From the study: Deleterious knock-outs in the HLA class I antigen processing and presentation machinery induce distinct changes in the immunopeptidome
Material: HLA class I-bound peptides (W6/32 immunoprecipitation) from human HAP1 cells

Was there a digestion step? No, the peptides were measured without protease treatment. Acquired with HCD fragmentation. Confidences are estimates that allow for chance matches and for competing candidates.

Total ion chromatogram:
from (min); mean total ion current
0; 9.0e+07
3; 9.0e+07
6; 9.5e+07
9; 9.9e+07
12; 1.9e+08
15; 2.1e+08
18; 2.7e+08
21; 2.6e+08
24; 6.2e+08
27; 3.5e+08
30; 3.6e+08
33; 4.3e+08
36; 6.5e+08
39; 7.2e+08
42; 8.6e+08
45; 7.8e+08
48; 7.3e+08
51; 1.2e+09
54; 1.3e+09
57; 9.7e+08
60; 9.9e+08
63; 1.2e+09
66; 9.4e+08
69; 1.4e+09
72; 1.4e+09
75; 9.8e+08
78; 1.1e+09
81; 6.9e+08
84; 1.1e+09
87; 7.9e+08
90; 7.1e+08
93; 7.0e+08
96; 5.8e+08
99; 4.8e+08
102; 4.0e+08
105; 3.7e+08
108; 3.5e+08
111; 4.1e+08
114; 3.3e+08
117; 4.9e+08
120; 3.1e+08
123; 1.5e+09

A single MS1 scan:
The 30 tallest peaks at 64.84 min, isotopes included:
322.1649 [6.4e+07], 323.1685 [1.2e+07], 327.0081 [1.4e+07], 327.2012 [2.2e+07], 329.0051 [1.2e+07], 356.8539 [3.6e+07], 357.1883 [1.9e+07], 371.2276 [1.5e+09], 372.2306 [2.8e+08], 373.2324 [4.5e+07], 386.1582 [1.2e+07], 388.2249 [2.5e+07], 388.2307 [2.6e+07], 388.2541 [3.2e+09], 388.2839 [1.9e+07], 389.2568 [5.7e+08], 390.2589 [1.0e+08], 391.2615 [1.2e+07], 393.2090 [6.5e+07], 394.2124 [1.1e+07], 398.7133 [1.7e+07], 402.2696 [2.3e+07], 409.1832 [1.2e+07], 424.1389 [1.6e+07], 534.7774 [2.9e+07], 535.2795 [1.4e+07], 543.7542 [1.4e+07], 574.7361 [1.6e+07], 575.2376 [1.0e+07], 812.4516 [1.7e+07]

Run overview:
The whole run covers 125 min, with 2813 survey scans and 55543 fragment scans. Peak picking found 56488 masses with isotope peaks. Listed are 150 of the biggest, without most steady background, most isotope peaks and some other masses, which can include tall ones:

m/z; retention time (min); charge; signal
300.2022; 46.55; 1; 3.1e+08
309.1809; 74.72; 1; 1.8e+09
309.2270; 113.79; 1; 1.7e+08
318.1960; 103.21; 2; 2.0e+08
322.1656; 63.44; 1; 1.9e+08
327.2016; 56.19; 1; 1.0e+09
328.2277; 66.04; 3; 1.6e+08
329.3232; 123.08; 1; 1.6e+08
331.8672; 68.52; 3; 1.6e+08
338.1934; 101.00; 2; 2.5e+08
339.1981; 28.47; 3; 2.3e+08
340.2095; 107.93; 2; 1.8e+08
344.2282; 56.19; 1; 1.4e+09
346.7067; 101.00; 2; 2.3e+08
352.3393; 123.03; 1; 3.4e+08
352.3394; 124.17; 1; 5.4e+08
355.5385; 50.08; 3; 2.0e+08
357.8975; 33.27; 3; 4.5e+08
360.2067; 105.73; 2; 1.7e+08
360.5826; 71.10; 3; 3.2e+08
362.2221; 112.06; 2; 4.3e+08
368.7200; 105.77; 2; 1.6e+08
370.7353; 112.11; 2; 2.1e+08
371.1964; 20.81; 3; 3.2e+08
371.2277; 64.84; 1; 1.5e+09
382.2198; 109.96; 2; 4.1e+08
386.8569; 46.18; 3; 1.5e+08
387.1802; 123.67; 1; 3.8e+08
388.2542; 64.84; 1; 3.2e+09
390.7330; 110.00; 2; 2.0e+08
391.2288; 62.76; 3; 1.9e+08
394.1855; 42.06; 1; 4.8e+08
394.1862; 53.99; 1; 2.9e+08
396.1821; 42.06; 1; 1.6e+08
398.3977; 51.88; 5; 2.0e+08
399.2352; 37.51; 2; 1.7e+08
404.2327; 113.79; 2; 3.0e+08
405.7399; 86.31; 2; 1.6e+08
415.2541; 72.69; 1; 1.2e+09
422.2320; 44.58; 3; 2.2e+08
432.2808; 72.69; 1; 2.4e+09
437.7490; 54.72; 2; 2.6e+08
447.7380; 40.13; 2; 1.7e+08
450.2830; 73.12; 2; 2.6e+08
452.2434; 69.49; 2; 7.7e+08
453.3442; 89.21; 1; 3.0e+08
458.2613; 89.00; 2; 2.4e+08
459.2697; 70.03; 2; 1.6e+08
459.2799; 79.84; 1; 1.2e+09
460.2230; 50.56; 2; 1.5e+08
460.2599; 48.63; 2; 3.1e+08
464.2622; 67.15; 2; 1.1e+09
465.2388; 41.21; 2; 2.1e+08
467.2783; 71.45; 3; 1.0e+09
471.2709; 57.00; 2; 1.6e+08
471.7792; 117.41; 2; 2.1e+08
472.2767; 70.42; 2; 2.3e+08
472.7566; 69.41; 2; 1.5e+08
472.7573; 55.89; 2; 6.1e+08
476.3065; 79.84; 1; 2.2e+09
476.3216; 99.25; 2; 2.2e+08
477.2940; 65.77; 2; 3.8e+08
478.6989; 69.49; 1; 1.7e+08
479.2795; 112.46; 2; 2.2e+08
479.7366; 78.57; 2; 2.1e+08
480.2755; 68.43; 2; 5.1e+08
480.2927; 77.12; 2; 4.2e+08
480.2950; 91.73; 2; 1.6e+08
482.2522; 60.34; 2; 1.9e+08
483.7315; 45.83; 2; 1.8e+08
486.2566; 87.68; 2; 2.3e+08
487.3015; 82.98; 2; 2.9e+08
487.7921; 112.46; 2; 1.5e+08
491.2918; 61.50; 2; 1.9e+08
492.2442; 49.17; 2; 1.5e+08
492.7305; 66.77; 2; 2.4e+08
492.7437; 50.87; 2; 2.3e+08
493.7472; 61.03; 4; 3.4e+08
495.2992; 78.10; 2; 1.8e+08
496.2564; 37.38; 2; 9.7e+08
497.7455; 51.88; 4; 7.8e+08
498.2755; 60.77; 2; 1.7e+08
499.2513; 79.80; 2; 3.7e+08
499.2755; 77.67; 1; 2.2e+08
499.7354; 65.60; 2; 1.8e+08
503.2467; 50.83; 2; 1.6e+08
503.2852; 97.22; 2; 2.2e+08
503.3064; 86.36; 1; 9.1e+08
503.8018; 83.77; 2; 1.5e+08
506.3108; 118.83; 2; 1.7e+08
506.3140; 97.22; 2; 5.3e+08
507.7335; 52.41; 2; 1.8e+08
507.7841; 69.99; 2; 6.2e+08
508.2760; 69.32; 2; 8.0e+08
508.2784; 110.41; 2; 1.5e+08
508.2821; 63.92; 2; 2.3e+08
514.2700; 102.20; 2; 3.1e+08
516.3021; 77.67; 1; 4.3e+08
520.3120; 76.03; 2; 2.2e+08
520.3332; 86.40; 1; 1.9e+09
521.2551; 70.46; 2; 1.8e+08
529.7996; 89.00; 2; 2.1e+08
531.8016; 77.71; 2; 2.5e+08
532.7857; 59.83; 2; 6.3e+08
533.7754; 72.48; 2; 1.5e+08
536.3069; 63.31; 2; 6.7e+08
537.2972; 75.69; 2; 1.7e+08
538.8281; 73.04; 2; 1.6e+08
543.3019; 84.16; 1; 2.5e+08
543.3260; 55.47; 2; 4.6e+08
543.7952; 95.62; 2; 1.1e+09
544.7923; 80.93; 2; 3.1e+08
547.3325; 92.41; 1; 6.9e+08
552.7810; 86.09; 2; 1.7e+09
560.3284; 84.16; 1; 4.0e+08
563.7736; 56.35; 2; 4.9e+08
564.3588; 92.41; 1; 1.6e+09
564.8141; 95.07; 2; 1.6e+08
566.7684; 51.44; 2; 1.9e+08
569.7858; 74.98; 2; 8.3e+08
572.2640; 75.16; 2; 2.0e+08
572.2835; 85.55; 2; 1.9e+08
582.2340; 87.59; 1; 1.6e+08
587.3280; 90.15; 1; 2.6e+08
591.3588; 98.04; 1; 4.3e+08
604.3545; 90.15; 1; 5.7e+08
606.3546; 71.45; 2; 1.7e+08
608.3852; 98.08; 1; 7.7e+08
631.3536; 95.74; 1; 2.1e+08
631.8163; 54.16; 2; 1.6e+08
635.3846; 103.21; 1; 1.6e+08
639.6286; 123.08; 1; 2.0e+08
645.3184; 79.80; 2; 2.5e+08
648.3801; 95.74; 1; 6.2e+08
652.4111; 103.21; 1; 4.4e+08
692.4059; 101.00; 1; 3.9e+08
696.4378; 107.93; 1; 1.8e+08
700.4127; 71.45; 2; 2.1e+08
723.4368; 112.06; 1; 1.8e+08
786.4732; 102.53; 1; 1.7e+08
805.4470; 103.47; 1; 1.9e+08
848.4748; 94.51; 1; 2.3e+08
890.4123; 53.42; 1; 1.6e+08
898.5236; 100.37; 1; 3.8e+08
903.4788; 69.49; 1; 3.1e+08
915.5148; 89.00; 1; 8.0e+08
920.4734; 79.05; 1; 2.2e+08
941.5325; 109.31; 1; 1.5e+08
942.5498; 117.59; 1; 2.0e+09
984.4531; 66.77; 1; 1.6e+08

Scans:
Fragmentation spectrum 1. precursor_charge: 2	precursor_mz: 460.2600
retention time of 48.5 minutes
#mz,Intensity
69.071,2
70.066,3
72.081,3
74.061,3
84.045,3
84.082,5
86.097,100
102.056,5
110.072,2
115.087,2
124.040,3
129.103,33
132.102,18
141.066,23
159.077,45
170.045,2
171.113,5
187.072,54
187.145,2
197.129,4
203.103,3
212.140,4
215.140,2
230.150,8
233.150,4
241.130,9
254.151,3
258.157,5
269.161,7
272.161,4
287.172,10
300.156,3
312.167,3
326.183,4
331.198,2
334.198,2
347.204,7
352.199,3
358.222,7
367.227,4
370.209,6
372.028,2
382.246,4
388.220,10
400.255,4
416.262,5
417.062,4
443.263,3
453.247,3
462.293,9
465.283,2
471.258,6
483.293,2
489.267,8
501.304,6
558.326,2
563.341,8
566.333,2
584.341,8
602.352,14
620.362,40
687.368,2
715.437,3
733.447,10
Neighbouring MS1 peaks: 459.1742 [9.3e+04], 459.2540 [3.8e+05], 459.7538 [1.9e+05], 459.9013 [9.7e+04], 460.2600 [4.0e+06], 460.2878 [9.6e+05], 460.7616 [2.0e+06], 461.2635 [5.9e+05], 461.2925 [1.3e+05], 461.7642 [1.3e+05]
Assignments:
ion	m/z
y_1 +L	132.102
y_2 +T	233.150
y_3 +T	334.198
y_4 +K	462.293
y_5 +T	563.341
y_6 +G	620.362
y_7 +I	733.447
y_7^2	367.227
b_2 +GE	187.072
b_3 +I	300.156
b_7	687.368
y_2-H2O	215.140
y_6-H2O	602.352
y_7-H2O	715.437
y_7-H2O^2	358.222
a_2	159.077
a_3	272.161
internal IG	171.113
internal TT	203.103
internal TK-H2O	212.140
internal TK	230.150
internal GTK-H2O	269.161
internal GTK	287.172
internal TKT	331.198
internal GTKT	388.220
internal IGTK	400.255
T immonium	74.061
E-H2O immonium	84.045
K-NH3 immonium	84.082
L/I immonium	86.097
E immonium	102.056
First choice: GEIGTKTTL - secure
Source protein: RuvB-like 1 (RUVBL1, Q9Y265)

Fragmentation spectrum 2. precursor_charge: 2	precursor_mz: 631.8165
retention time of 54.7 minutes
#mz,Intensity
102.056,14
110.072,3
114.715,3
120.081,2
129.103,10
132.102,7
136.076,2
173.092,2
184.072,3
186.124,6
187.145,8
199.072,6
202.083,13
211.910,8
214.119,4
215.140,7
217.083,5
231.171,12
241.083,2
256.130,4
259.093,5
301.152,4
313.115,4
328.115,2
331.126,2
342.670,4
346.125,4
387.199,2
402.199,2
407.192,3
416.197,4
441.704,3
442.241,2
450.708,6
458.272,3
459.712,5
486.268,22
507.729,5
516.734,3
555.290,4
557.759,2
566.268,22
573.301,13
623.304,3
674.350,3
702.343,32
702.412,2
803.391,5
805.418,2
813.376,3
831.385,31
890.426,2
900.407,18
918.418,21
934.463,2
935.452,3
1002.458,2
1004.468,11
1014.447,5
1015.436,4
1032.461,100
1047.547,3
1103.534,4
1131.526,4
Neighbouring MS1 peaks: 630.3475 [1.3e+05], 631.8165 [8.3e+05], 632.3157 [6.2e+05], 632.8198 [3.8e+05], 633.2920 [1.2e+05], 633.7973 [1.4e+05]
Assignments:
ion	m/z
y_1 +L	132.102
y_2 +V	231.171
b_3 +RET	387.199
b_4 +V	486.268
b_5 +S	573.301
b_6 +E	702.343
b_7 +E	831.385
b_7^2	416.197
b_8 +S	918.418
b_8^2	459.712
b_9 +N	1032.461
b_9^2	516.734
b_10 +V	1131.526
b_10^2	566.268
b_5-H2O	555.290
b_6-H2O^2	342.670
b_7-H2O	813.376
b_7-H2O^2	407.192
b_8-H2O	900.407
b_8-H2O^2	450.708
b_9-H2O	1014.447
b_9-NH3	1015.436
b_9-H2O^2	507.729
b_10-NH3^2	557.759
a_4	458.272
a_6	674.350
a_7	803.391
a_8	890.426
a_9	1004.468
a_10	1103.534
parent-NH3^2	623.304
internal SN-H2O	184.072
internal NV-CO	186.124
internal SE-H2O	199.072
internal SN	202.083
internal NV	214.119
internal SE	217.083
internal EE-H2O	241.083
internal EE	259.093
internal SNV	301.152
internal ESN-H2O	313.115
internal SEE-H2O	328.115
internal ESN	331.126
internal SEE	346.125
E immonium	102.056
First choice: RETVSEESNVL - secure
Source protein: Elongation factor 2 (EEF2, P13639)

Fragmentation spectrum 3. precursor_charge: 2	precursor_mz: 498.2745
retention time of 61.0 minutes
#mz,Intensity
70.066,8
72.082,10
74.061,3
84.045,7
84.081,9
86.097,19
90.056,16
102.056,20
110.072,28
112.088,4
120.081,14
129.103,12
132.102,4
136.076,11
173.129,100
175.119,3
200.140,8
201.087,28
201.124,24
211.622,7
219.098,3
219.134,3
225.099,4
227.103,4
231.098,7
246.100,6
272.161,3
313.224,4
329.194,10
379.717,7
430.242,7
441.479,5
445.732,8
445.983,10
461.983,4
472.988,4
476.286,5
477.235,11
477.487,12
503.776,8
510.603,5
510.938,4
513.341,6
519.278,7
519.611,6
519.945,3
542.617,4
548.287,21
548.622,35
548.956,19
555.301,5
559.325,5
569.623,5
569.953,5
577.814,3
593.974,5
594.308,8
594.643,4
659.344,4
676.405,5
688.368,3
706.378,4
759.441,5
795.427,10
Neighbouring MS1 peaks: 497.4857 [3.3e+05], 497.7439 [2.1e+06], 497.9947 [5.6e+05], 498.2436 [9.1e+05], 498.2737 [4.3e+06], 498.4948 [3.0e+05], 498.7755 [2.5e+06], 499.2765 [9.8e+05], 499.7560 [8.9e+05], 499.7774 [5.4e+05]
Assignments:
ion	m/z
y_1 +A	90.056
y_2 +E	219.098
y_7	795.427
b_2 +SL	201.124
b_3 +A	272.161
b_5 +KI	513.341
b_6 +Y	676.405
y_2-H2O	201.087
y_6-H2O	706.378
b_7-H2O	759.441
a_2	173.129
internal LAK	313.224
internal AKIY	476.286
T immonium	74.061
E-H2O immonium	84.045
K-NH3 immonium	84.081
L/I immonium	86.097
E immonium	102.056
Y immonium	136.076
First choice: SLAKIYTEA - secure
Source protein: Histone H1.10 (H1-10, Q92522)

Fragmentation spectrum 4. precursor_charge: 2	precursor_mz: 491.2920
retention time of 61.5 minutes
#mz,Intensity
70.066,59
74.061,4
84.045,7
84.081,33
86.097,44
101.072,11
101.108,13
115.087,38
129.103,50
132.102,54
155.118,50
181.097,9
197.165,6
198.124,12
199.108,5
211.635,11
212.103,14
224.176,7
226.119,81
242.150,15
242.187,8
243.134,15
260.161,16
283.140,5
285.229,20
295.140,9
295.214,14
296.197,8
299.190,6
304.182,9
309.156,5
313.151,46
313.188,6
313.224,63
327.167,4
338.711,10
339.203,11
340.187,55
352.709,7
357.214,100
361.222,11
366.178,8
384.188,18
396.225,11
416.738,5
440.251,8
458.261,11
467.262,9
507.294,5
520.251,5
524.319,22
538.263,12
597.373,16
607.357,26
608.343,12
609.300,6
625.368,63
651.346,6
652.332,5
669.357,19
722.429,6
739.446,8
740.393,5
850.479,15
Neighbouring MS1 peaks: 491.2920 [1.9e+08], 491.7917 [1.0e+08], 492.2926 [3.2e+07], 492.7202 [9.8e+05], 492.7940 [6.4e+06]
Assignments:
ion	m/z
y_1 +L	132.102
y_2 +Q	260.161
y_3 +P	357.214
y_4 +T	458.261
y_6 +PN	669.357
y_7 +A	740.393
b_2 +KI	242.187
b_3 +A	313.224
b_5 +PN	524.319
b_6 +T	625.368
b_6^2	313.188
b_8 +PQ	850.479
y_2-H2O	242.150
y_2-NH3	243.134
y_3-H2O	339.203
y_3-NH3	340.187
y_4-H2O	440.251
y_6-H2O	651.346
y_6-NH3	652.332
b_2-H2O	224.176
b_3-H2O	295.214
b_3-NH3	296.197
b_5-NH3	507.294
b_6-H2O	607.357
b_6-NH3	608.343
b_6-H2O^2	304.182
b_7-H2O^2	352.709
b_8-H2O^2	416.738
a_1	101.108
a_3	285.229
a_6	597.373
internal TP-H2O	181.097
internal PQ-CO	198.124
internal TP	199.108
internal PN	212.103
internal PQ	226.119
internal APN	283.140
internal PNT-H2O	295.140
internal TPQ-H2O	309.156
internal PNT	313.151
internal TPQ	327.167
internal APNT	384.188
internal IAPN	396.225
internal PNTPQ	538.263
P immonium	70.066
T immonium	74.061
Q-NH3 immonium	84.045
K-NH3 immonium	84.081
L/I immonium	86.097
Q immonium	101.072
First choice: KIAPNTPQL - secure
Source protein: BOS complex subunit NOMO1 (NOMO1, Q15155) (or a close relative)

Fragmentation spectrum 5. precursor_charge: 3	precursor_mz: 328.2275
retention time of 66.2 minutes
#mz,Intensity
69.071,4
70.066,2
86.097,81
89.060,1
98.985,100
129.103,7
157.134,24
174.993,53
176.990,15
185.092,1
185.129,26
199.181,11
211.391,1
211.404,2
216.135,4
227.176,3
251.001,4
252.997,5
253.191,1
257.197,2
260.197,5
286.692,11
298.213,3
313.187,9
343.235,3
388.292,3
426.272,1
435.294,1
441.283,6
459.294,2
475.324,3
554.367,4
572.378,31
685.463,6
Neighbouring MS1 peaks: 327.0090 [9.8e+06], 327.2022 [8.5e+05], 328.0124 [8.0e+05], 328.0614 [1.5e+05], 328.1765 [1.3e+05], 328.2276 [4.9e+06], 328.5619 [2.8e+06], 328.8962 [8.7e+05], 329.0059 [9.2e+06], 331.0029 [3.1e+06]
Assignments:
ion	m/z
y_2 +KL	260.197
y_3 +K	388.292
y_4 +S	475.324
y_5 +P	572.378
y_5^2	286.692
y_6 +I	685.463
y_6^2	343.235
y_8^2 +AI	435.294
b_2 +IA	185.129
b_3 +I	298.213
y_5-H2O	554.367
a_2	157.134
internal PS	185.092
internal II-CO	199.181
internal SK	216.135
internal II	227.176
internal KK	257.197
internal PSK	313.187
internal IPSK	426.272
internal PSKK	441.283
P immonium	70.066
L/I immonium	86.097
First choice: IAIIPSKKL - secure
Source protein: Small ribosomal subunit protein eS17 (RPS17, P08708)

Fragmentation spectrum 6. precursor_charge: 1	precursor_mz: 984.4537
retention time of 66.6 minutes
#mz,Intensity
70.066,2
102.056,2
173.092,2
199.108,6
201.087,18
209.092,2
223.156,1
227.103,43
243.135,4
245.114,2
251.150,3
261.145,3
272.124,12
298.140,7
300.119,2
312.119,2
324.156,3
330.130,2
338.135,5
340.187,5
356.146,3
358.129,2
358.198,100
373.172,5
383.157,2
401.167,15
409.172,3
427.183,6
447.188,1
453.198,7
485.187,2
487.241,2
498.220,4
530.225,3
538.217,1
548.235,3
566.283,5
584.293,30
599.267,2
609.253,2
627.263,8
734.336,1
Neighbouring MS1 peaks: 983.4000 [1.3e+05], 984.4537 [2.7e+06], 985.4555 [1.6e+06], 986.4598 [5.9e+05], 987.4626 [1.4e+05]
Assignments:
ion	m/z
y_2 +EL	261.145
y_3 +P	358.198
y_4 +E	487.241
y_5 +P	584.293
b_2 +AE	201.087
b_3 +A	272.124
b_4 +E	401.167
b_5 +P	498.220
b_6 +E	627.263
y_2-H2O	243.135
y_3-H2O	340.187
y_5-H2O	566.283
b_4-H2O	383.157
b_6-H2O	609.253
a_2	173.092
a_4	373.172
a_6	599.267
internal EP-CO	199.108
internal EP-H2O	209.092
internal EP	227.103
internal AEP	298.140
internal EAE-H2O	312.119
internal PEP	324.156
internal EAE	330.130
internal EPE-H2O	338.135
internal EPE	356.146
internal EAEP	427.183
internal EPEP	453.198
P immonium	70.066
E immonium	102.056
First choice: AEAEPEPEL - secure
Source protein: Endoplasmic reticulum protein SC65 (P3H4, Q92791) (or a close relative)

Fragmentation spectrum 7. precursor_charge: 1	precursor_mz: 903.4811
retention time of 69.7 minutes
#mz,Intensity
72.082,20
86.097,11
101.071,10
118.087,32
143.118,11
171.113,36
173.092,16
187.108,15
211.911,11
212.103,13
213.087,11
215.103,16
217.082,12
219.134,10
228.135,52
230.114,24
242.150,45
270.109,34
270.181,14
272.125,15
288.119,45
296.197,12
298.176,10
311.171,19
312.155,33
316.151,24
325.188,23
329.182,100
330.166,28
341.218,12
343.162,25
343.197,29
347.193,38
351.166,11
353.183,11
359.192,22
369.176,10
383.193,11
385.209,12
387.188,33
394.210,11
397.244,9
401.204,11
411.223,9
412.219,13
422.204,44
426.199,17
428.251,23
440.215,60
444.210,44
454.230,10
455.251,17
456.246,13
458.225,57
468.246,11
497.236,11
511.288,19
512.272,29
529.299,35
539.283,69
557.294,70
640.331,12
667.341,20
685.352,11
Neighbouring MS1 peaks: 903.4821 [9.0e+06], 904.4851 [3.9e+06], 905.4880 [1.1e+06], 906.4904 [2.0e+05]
Assignments:
ion	m/z
y_1 +V	118.087
y_2 +T	219.134
y_3 +Q	347.193
b_2 +GL	171.113
b_3 +A	242.150
b_4 +T	343.197
b_5 +D	458.225
b_6 +V	557.294
b_7 +Q	685.352
y_3-H2O	329.182
y_4-H2O	428.251
b_4-H2O	325.188
b_5-H2O	440.215
b_6-H2O	539.283
b_7-H2O	667.341
a_2	143.118
a_6	529.299
internal ATD-H2O	270.109
internal ATD	288.119
internal TDV	316.151
internal DVQ	343.162
internal ATDV	387.188
internal LATD	401.204
internal TDVQ	444.210
V immonium	72.082
L/I immonium	86.097
Q immonium	101.071
First choice: GLATDVQTV - secure
Source protein: Proteasome subunit beta type-3 (PSMB3, P49720)

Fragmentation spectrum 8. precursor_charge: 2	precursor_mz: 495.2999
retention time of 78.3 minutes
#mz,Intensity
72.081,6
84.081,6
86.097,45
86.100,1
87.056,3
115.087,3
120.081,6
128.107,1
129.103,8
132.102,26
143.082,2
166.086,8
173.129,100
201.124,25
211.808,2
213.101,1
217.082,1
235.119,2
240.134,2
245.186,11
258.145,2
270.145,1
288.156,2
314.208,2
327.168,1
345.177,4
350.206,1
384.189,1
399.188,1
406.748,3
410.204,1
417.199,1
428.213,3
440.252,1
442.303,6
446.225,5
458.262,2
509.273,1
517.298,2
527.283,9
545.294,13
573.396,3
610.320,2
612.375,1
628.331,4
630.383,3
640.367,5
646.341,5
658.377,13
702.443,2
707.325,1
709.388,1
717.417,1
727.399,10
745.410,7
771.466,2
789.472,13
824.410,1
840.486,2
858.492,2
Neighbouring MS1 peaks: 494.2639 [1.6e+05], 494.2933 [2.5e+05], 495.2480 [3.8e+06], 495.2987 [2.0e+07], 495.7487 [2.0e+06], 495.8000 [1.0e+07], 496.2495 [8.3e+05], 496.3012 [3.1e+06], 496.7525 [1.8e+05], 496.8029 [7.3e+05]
Assignments:
ion	m/z
y_1 +L	132.102
y_2 +L	245.186
y_5 +KTV	573.396
y_6 +E	702.443
y_7 +S	789.472
b_2 +SL	201.124
b_3 +S	288.156
b_4 +E	417.199
b_5 +K	545.294
b_6 +T	646.341
b_7 +V	745.410
b_8 +L	858.492
y_7-H2O	771.466
b_3-H2O	270.145
b_4-H2O	399.188
b_5-H2O	527.283
b_6-H2O	628.331
b_7-H2O	727.399
b_8-H2O	840.486
a_2	173.129
a_5	517.298
a_7	717.417
internal SE	217.082
internal EK-H2O	240.134
internal EK	258.145
internal TVL	314.208
internal SEK-H2O	327.168
internal SEK	345.177
internal KTVL	442.303
internal SEKT	446.225
internal LSEK	458.262
V immonium	72.081
K-NH3 immonium	84.081
L/I immonium	86.097
First choice: SLSEKTVLL - probable
Source protein: CD59 glycoprotein (CD59, P13987)

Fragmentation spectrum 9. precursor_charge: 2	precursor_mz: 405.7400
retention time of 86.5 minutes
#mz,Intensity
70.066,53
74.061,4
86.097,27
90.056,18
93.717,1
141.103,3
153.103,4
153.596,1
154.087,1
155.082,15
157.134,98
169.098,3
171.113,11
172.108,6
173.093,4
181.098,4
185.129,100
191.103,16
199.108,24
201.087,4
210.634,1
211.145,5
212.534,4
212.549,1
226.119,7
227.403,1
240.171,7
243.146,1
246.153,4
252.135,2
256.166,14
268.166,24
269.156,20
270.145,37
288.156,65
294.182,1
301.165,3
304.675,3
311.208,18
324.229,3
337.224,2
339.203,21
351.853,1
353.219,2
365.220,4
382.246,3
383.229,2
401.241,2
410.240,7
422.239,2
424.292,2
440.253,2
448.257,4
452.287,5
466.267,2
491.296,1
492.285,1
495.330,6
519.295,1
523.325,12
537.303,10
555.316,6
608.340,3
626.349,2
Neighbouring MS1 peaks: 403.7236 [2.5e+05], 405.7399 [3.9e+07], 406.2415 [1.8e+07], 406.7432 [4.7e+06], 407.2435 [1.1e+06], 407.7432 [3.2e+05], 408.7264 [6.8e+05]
Assignments:
ion	m/z
y_1 +A	90.056
y_2 +T	191.103
y_3 +P	288.156
y_4 +L	401.241
y_6 +PG	555.316
y_7 +A	626.349
b_2 +AL	185.129
b_3 +A	256.166
b_4 +P	353.219
b_5 +G	410.240
b_6 +L	523.325
y_2-H2O	173.093
y_3-H2O	270.145
y_4-H2O	383.229
y_5-H2O	440.253
y_6-H2O	537.303
y_7-H2O	608.340
a_2	157.134
a_5	382.246
a_6	495.330
internal AP-CO	141.103
internal PG	155.082
internal AP	169.098
internal GL	171.113
internal PT-H2O	181.098
internal PT	199.108
internal LP	211.145
internal APG	226.119
internal PGL	268.166
internal LAPG	339.203
internal PGLP	365.220
internal PGLPT	466.267
P immonium	70.066
T immonium	74.061
L/I immonium	86.097
First choice: ALAPGLPTA - secure
Source protein: Neudesin (NENF, Q9UMX5)

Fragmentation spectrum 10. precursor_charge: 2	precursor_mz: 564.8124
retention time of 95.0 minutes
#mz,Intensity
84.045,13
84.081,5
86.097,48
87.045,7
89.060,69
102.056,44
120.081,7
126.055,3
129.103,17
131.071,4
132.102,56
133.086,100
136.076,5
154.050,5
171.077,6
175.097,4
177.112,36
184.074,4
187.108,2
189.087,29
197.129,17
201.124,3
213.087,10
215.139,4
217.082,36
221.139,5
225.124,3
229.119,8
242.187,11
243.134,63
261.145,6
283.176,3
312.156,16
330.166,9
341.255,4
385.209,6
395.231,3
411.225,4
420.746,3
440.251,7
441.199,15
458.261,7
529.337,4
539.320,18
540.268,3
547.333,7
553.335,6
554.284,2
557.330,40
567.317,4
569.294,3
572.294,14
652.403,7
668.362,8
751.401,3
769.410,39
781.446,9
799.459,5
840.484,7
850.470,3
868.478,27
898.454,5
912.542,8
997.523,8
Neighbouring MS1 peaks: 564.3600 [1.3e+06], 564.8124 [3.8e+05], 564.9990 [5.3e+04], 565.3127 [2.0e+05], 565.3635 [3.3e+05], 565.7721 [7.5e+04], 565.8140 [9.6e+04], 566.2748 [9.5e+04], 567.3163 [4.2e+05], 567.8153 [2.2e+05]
Assignments:
ion	m/z
y_1 +L	132.102
y_2 +E	261.145
y_5 +PDV	572.294
y_7 +KV	799.459
y_8 +I	912.542
b_2 +SE	217.082
b_3 +I	330.166
b_4 +K	458.261
b_5 +V	557.330
b_7 +PD	769.410
b_7^2	385.209
b_8 +V	868.478
b_9 +E	997.523
y_2-H2O	243.134
y_5-H2O	554.284
y_7-H2O	781.446
b_3-H2O	312.156
b_4-H2O	440.251
b_5-H2O	539.320
b_7-H2O	751.401
b_8-H2O	850.470
a_2	189.087
a_5	529.337
a_8	840.484
internal VP	197.129
internal VE-CO	201.124
internal PD	213.087
internal VE	229.119
internal IK	242.187
internal IKV	341.255
internal VPDV	411.225
internal PDVE	441.199
E-H2O immonium	84.045
K-NH3 immonium	84.081
L/I immonium	86.097
E immonium	102.056
First choice: SEIKVPDVEL - secure
Source protein: Neuroblast differentiation-associated protein AHNAK (AHNAK, Q09666)

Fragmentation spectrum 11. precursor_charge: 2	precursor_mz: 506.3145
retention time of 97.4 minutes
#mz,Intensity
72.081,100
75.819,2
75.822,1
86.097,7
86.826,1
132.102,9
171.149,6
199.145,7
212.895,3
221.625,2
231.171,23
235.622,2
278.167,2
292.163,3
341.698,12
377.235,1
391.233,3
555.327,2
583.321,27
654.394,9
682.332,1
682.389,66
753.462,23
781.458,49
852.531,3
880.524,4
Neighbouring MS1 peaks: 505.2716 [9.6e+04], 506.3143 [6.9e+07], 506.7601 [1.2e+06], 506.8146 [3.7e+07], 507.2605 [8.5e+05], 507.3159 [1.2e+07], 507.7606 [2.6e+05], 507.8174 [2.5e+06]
Assignments:
ion	m/z
y_1 +L	132.102
y_2 +V	231.171
b_5	583.321
b_6 +V	682.389
b_7 +V	781.458
b_8 +V	880.524
a_5	555.327
a_6	654.394
a_7	753.462
a_8	852.531
internal VV-CO	171.149
internal VV	199.145
V immonium	72.081
L/I immonium	86.097
First choice: QLMPLVVVL - uncertain; else PNFLPLVVL - outside chance
Source protein: Histamine H1 receptor (HRH1, P35367), if the peptide is right

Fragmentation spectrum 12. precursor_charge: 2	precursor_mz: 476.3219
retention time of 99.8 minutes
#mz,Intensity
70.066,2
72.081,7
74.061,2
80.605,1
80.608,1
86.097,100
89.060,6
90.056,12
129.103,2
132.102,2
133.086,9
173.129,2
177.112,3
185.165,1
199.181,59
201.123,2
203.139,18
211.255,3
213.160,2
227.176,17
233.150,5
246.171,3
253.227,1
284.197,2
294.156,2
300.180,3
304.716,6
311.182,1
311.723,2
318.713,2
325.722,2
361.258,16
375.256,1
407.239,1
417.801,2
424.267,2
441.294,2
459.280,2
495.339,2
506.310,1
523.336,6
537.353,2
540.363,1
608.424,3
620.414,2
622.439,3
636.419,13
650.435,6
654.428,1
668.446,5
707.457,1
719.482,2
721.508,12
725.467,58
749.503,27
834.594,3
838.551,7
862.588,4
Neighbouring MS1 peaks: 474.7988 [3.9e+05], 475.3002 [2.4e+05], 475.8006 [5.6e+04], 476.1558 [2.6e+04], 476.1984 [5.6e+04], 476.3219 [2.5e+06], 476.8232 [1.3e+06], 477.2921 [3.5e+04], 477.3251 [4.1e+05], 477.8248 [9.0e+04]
Assignments:
ion	m/z
y_1 +A	90.056
y_2 +L	203.139
y_6	668.446
y_7 +G	725.467
y_8 +L	838.551
b_2 +LL	227.176
b_3 +G	284.197
b_5 +PR	537.353
b_6 +L	650.435
b_6^2	325.722
b_7 +V	749.503
b_7^2	375.256
b_8 +L	862.588
a_2	199.181
a_6	622.439
a_7	721.508
a_8	834.594
internal LV-CO	185.165
internal LV	213.160
internal GPR	311.182
internal LGPR	424.267
P immonium	70.066
V immonium	72.081
L/I immonium	86.097
First choice: LLGPRLVLA - secure
Source protein: Transmembrane emp24 domain-containing protein 10 (TMED10, P49755)

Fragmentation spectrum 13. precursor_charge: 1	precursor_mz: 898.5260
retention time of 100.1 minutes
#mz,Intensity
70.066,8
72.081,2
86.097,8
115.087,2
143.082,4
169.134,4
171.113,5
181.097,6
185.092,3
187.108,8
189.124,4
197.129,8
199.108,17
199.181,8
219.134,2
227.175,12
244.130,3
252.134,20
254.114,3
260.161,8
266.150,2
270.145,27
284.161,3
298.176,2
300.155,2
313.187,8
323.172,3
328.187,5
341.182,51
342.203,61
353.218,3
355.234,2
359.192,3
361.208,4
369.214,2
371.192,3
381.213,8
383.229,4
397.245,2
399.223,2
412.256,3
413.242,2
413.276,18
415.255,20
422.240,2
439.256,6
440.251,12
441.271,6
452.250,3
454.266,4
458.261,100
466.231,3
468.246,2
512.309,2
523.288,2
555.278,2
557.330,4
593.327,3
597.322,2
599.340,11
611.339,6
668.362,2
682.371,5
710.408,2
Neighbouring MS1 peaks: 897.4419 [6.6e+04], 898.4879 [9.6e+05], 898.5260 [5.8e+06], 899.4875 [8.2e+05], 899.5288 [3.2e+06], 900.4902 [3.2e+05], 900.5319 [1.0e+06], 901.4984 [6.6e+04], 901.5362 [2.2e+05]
Assignments:
ion	m/z
y_2 +AV	189.124
y_3 +A	260.161
y_4 +T	361.208
y_5 +P	458.261
y_6 +V	557.330
b_2 +LL	227.175
b_3 +D	342.203
b_4 +V	441.271
b_7 +PTA	710.408
y_2-H2O	171.113
y_5-H2O	440.251
a_2	199.181
a_4	413.276
internal AA-CO	115.087
internal AA	143.082
internal VP-CO	169.134
internal PT-H2O	181.097
internal VP	197.129
internal PT	199.108
internal TAA	244.130
internal PTA-H2O	252.134
internal PTA	270.145
internal VPT	298.176
internal LDV	328.187
internal PTAA	341.182
internal VPTA	369.214
P immonium	70.066
V immonium	72.081
L/I immonium	86.097
First choice: LLDVPTAAV - secure
Source protein: Gamma-interferon-inducible lysosomal thiol reductase (IFI30, P13284)

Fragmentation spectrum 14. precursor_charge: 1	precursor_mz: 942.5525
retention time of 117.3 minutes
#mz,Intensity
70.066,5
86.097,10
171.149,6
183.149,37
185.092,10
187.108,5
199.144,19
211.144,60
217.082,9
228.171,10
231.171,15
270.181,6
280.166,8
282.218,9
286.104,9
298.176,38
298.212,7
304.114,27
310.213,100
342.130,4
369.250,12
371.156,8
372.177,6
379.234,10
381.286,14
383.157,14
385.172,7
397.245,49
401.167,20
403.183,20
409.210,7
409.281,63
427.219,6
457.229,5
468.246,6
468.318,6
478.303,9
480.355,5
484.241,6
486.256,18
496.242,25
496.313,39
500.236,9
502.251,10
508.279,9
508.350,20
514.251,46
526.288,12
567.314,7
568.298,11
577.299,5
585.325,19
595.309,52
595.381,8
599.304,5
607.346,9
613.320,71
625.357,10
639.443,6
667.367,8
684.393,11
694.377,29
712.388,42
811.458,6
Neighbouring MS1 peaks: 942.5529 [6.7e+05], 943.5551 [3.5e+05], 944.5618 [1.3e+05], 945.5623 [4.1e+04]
Assignments:
ion	m/z
y_2 +VL	231.171
y_6	639.443
b_2 +SE	217.082
b_3 +S	304.114
b_4 +P	401.167
b_5 +I	514.251
b_6 +V	613.320
b_7 +V	712.388
b_8 +V	811.458
b_4-H2O	383.157
b_5-H2O	496.242
b_6-H2O	595.309
b_7-H2O	694.377
a_5	486.256
a_6	585.325
a_7	684.393
internal SPI-H2O	280.166
internal SPI	298.176
internal VVV	298.212
internal PIV	310.213
internal SPIV	397.245
internal PIVV	409.281
internal ESPI	427.219
internal PIVVV	508.350
P immonium	70.066
L/I immonium	86.097
First choice: SESPIVVVL - secure
Source protein: Signal peptidase complex catalytic subunit SEC11A (SEC11A, P67812) (or a close relative)

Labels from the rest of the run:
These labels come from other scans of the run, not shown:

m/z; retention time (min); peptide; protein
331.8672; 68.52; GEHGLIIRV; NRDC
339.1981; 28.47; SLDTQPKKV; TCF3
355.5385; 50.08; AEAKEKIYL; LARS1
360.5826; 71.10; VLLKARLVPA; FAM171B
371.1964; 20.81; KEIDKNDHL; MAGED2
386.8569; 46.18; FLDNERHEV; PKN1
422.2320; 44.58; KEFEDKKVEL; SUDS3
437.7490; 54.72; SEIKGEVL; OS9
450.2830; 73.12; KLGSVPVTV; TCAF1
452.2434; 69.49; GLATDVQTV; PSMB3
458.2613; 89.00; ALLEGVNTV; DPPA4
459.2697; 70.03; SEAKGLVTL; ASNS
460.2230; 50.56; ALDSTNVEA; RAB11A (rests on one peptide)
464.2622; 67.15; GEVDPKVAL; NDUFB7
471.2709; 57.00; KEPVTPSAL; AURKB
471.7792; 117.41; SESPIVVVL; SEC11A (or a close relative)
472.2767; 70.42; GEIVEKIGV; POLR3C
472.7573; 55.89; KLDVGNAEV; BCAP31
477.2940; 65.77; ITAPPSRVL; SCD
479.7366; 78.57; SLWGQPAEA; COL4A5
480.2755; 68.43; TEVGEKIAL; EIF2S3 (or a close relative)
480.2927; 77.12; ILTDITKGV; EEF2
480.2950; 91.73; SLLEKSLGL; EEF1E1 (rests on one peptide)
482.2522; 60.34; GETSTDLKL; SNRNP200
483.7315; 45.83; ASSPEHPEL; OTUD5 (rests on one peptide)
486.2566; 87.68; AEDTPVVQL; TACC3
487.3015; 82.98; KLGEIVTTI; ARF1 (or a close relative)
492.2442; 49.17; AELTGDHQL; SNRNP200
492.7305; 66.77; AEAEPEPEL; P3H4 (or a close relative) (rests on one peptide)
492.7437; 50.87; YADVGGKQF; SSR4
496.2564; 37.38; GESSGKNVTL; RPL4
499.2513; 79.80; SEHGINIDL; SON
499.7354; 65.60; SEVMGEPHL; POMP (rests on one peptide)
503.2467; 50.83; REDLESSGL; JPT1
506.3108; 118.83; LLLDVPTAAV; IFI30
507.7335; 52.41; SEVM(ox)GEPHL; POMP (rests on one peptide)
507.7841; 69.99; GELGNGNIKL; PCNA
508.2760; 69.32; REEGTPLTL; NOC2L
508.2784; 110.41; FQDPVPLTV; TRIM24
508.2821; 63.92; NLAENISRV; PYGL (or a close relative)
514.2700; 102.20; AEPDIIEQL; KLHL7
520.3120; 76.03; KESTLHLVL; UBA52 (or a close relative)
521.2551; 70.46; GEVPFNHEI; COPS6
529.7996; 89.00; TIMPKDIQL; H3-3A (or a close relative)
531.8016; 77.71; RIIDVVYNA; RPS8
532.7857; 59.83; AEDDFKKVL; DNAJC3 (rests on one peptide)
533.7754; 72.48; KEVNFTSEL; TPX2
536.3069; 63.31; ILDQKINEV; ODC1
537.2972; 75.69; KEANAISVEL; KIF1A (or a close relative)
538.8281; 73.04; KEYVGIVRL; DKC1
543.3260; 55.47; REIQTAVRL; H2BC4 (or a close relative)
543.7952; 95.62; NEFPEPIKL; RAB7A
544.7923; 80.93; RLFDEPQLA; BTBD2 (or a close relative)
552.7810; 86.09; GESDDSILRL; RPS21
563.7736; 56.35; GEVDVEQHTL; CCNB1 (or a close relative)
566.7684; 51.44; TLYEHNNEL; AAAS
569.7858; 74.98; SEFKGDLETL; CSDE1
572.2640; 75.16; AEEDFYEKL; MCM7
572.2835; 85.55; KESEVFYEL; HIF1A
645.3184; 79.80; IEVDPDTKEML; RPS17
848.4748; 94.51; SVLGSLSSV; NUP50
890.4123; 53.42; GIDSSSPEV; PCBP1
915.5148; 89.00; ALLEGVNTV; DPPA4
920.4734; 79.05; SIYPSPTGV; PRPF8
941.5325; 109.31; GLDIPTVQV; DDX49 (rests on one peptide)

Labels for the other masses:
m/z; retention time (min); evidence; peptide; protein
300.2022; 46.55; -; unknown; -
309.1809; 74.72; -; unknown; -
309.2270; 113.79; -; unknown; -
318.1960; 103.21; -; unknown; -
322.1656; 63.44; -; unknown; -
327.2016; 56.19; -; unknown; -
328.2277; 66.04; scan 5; IAIIPSKKL; RPS17
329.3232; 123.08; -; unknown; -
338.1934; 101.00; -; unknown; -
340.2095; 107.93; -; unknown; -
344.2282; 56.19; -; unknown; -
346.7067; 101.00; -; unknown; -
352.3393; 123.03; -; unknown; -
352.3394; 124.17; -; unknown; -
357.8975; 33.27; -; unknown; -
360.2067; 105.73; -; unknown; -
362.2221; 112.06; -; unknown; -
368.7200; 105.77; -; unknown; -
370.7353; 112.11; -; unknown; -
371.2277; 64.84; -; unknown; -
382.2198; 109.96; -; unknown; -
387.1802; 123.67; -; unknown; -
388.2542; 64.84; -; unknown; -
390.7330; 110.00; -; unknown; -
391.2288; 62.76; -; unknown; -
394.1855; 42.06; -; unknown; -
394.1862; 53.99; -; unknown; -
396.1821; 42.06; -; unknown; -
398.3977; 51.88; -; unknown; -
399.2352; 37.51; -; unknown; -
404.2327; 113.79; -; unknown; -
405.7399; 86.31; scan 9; ALAPGLPTA; NENF
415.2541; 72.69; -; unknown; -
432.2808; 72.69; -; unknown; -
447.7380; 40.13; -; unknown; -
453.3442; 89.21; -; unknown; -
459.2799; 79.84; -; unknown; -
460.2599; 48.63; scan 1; GEIGTKTTL; RUVBL1
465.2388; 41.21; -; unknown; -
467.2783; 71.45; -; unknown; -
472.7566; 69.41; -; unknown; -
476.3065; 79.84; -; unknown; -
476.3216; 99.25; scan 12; LLGPRLVLA; TMED10
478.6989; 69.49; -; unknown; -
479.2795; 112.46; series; likely an ethoxylated polymer, in a series with steps of C2H4O; -
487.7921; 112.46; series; likely an ethoxylated polymer, in a series with steps of C2H4O; -
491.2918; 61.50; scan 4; KIAPNTPQL; NOMO1 (or a close relative)
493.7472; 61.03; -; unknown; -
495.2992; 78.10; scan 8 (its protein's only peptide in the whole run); SLSEKTVLL; CD59 (rests on one peptide)
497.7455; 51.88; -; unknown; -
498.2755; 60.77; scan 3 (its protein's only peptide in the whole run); SLAKIYTEA; H1-10 (rests on one peptide)
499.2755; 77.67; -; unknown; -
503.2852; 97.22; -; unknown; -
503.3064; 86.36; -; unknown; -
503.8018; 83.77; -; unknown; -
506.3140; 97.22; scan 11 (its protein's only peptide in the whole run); QLMPLVVVL (uncertain); HRH1, if the peptide is right (rests on one peptide)
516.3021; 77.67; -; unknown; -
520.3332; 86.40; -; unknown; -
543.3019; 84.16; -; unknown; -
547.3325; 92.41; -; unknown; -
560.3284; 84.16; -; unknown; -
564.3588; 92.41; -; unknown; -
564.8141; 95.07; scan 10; SEIKVPDVEL; AHNAK
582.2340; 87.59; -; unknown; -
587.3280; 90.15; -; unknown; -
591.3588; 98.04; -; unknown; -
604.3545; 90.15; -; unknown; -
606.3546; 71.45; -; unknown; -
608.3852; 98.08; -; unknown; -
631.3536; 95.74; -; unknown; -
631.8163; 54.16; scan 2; RETVSEESNVL; EEF2
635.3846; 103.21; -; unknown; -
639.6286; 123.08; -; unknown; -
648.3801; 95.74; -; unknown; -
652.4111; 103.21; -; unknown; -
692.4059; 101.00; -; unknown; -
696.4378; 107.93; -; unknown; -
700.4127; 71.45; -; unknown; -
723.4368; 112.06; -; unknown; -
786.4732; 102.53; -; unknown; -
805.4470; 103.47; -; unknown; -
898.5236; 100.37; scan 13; LLDVPTAAV; IFI30
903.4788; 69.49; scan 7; GLATDVQTV; PSMB3
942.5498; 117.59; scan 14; SESPIVVVL; SEC11A (or a close relative)
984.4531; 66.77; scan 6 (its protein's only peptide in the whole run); AEAEPEPEL; P3H4 (or a close relative) (rests on one peptide)

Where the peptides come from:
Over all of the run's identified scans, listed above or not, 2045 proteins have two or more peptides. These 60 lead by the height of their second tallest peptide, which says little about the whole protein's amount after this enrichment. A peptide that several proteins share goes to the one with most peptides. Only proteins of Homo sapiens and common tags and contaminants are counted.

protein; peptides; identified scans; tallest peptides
Gamma-interferon-inducible lysosomal thiol reductase (IFI30, P13284); 3; 16; 3.8e+08 1.7e+08 1.1e+07
Small ribosomal subunit protein eS17 (RPS17, P08708); 2; 44; 2.5e+08 1.6e+08
Elongation factor 2 (EEF2, P13639); 12; 24; 4.2e+08 1.6e+08 9.7e+07
U5 small nuclear ribonucleoprotein 200 kDa helicase (SNRNP200, O75643); 13; 23; 1.9e+08 1.5e+08 3.5e+07
Histone H3.3 (H3-3A, P84243) (or a close relative); 8; 24; 2.1e+08 1.3e+08 3.6e+06
Transcription factor 12 (TCF12, Q99081); 5; 11; 1.2e+08 1.0e+08 1.5e+06
Kinesin-like protein KIF1A (KIF1A, Q12756); 17; 38; 1.7e+08 9.4e+07 3.5e+07
Large ribosomal subunit protein eL8 (RPL7A, P62424); 3; 7; 1.1e+08 8.5e+07 1.4e+06
Eukaryotic translation initiation factor 3 subunit E (EIF3E, P60228); 5; 9; 8.4e+07 8.1e+07 1.8e+06
Cold shock domain-containing protein E1 (CSDE1, O75534); 9; 24; 8.3e+08 8.0e+07 6.7e+07
Hydroxymethylglutaryl-CoA synthase, cytoplasmic (HMGCS1, Q01581); 7; 12; 1.0e+08 7.6e+07 1.3e+07
ADP-ribosylation factor 1 (ARF1, P84077) (or a close relative); 5; 12; 2.9e+08 6.9e+07 1.4e+06
Heat shock protein HSP 90-alpha (HSP90AA1, P07900); 10; 20; 7.0e+07 6.8e+07 6.8e+07
H/ACA ribonucleoprotein complex subunit DKC1 (DKC1, O60832); 4; 10; 1.6e+08 6.8e+07 1.0e+07
DNA replication licensing factor MCM4 (MCM4, P33991); 9; 17; 8.1e+07 6.4e+07 7.9e+06
Large ribosomal subunit protein P2 (RPLP2, P05387); 3; 7; 1.3e+08 6.3e+07 2.0e+06
Leucine--tRNA ligase, cytoplasmic (LARS1, Q9P2J5); 5; 15; 2.0e+08 6.2e+07 4.6e+06
Heat shock protein HSP 90-beta (HSP90AB1, P08238) (or a close relative); 7; 16; 1.3e+08 6.1e+07 2.6e+07
Actin-related protein 2 (ACTR2, P61160); 5; 10; 6.0e+07 5.9e+07 2.0e+06
Targeting protein for Xklp2 (TPX2, Q9ULW0); 7; 11; 1.5e+08 5.7e+07 8.5e+06
Pre-mRNA-processing-splicing factor 8 (PRPF8, Q6P2Q9); 13; 22; 2.2e+08 5.5e+07 1.6e+07
Putative PIP5K1A and PSMD4-like protein (PIPSL, A2A3N6) (or a close relative); 6; 19; 6.4e+07 5.2e+07 1.5e+07
Large ribosomal subunit protein uL4 (RPL4, P36578); 5; 15; 9.7e+08 5.2e+07 3.0e+06
Septin-6 (SEPTIN6, Q14141); 6; 8; 1.2e+08 5.2e+07 1.1e+06
COP9 signalosome complex subunit 6 (COPS6, Q7L5N1); 3; 6; 1.8e+08 5.1e+07 0
Exportin-2 (CSE1L, P55060); 3; 5; 5.2e+07 4.8e+07 3.2e+06
Proline-, glutamic acid- and leucine-rich protein 1 (PELP1, Q8IZL8); 4; 9; 7.9e+07 4.3e+07 1.1e+07
Something about silencing protein 10 (UTP3, Q9NQZ2); 2; 6; 5.2e+07 4.3e+07
Centromere protein F (CENPF, P49454); 31; 40; 5.2e+07 4.1e+07 2.4e+07
G2/mitotic-specific cyclin-B1 (CCNB1, P14635); 7; 16; 4.9e+08 3.7e+07 1.1e+07
Structural maintenance of chromosomes protein 4 (SMC4, Q9NTJ3); 9; 14; 4.0e+07 3.6e+07 9.2e+06
RNA transcription, translation and transport factor protein (RTRAF, Q9Y224); 4; 7; 8.1e+07 3.5e+07 1.2e+07
Squalene monooxygenase (SQLE, Q14534); 4; 10; 3.5e+07 3.4e+07 2.7e+07
Vigilin (HDLBP, Q00341); 12; 14; 2.4e+08 3.2e+07 2.8e+07
Vimentin (VIM, P08670); 13; 25; 7.5e+07 3.1e+07 1.1e+07
Probable ATP-dependent RNA helicase DDX5 (DDX5, P17844); 6; 7; 3.9e+07 3.1e+07 7.3e+06
Ran GTPase-activating protein 1 (RANGAP1, P46060); 3; 6; 7.8e+07 3.1e+07 6.7e+06
Fanconi anemia group I protein (FANCI, Q9NVI1); 4; 5; 1.2e+08 3.1e+07 1.1e+06
Cell division cycle protein 27 homolog (CDC27, P30260); 4; 6; 7.7e+07 3.0e+07 1.1e+07
Fatty acid synthase (FASN, P49327); 17; 19; 3.4e+07 2.9e+07 2.3e+07
Filamin-A (FLNA, P21333); 11; 18; 3.7e+07 2.8e+07 1.1e+07
Keratin, type I cytoskeletal 18 (KRT18, P05783); 7; 11; 2.8e+07 2.8e+07 2.4e+07
Nucleolin (NCL, P19338); 7; 9; 8.7e+07 2.8e+07 6.5e+06
DNA replication licensing factor MCM7 (MCM7, P33993); 12; 48; 2.0e+08 2.7e+07 2.1e+07
Ribonucleoside-diphosphate reductase subunit M2 (RRM2, P31350); 3; 4; 2.9e+07 2.7e+07 3.1e+06
T-complex protein 1 subunit eta (CCT7, Q99832); 8; 11; 3.8e+07 2.6e+07 7.7e+06
RuvB-like 1 (RUVBL1, Q9Y265); 6; 10; 3.1e+08 2.6e+07 1.1e+07
Hypoxia-inducible factor 1-alpha (HIF1A, Q16665); 3; 7; 1.9e+08 2.5e+07 3.8e+05
Eukaryotic translation initiation factor 2 subunit 3 (EIF2S3, P41091); 7; 16; 5.1e+08 2.4e+07 8.4e+06
La-related protein 1 (LARP1, Q6PKG0); 5; 9; 6.8e+07 2.4e+07 9.4e+05
GPN-loop GTPase 1 (GPN1, Q9HCN4); 4; 6; 5.5e+07 2.4e+07 8.9e+05
Deoxyhypusine synthase (DHPS, P49366); 3; 10; 2.4e+07 2.3e+07 1.5e+06
DNA topoisomerase 2-alpha (TOP2A, P11388); 9; 14; 5.2e+07 2.2e+07 6.6e+06
Exportin-1 (XPO1, O14980); 7; 14; 4.5e+07 2.2e+07 8.1e+06
DNA ligase 1 (LIG1, P18858); 4; 9; 2.6e+07 2.2e+07 4.0e+06
Helicase MOV-10 (MOV10, Q9HCE1); 5; 7; 2.9e+07 2.2e+07 1.2e+07
Aurora kinase A (AURKA, O14965); 3; 7; 3.3e+07 2.2e+07 5.3e+06
Protein SON (SON, P18583); 8; 15; 3.7e+08 2.1e+07 4.5e+06
Guanine nucleotide-binding protein G(s) subunit alpha isoforms short (GNAS, P63092); 5; 13; 5.3e+07 2.1e+07 1.6e+07
Cyclin-dependent kinase 11A (CDK11A, Q9UQ88) (or a close relative); 3; 6; 9.0e+07 2.1e+07 1.6e+07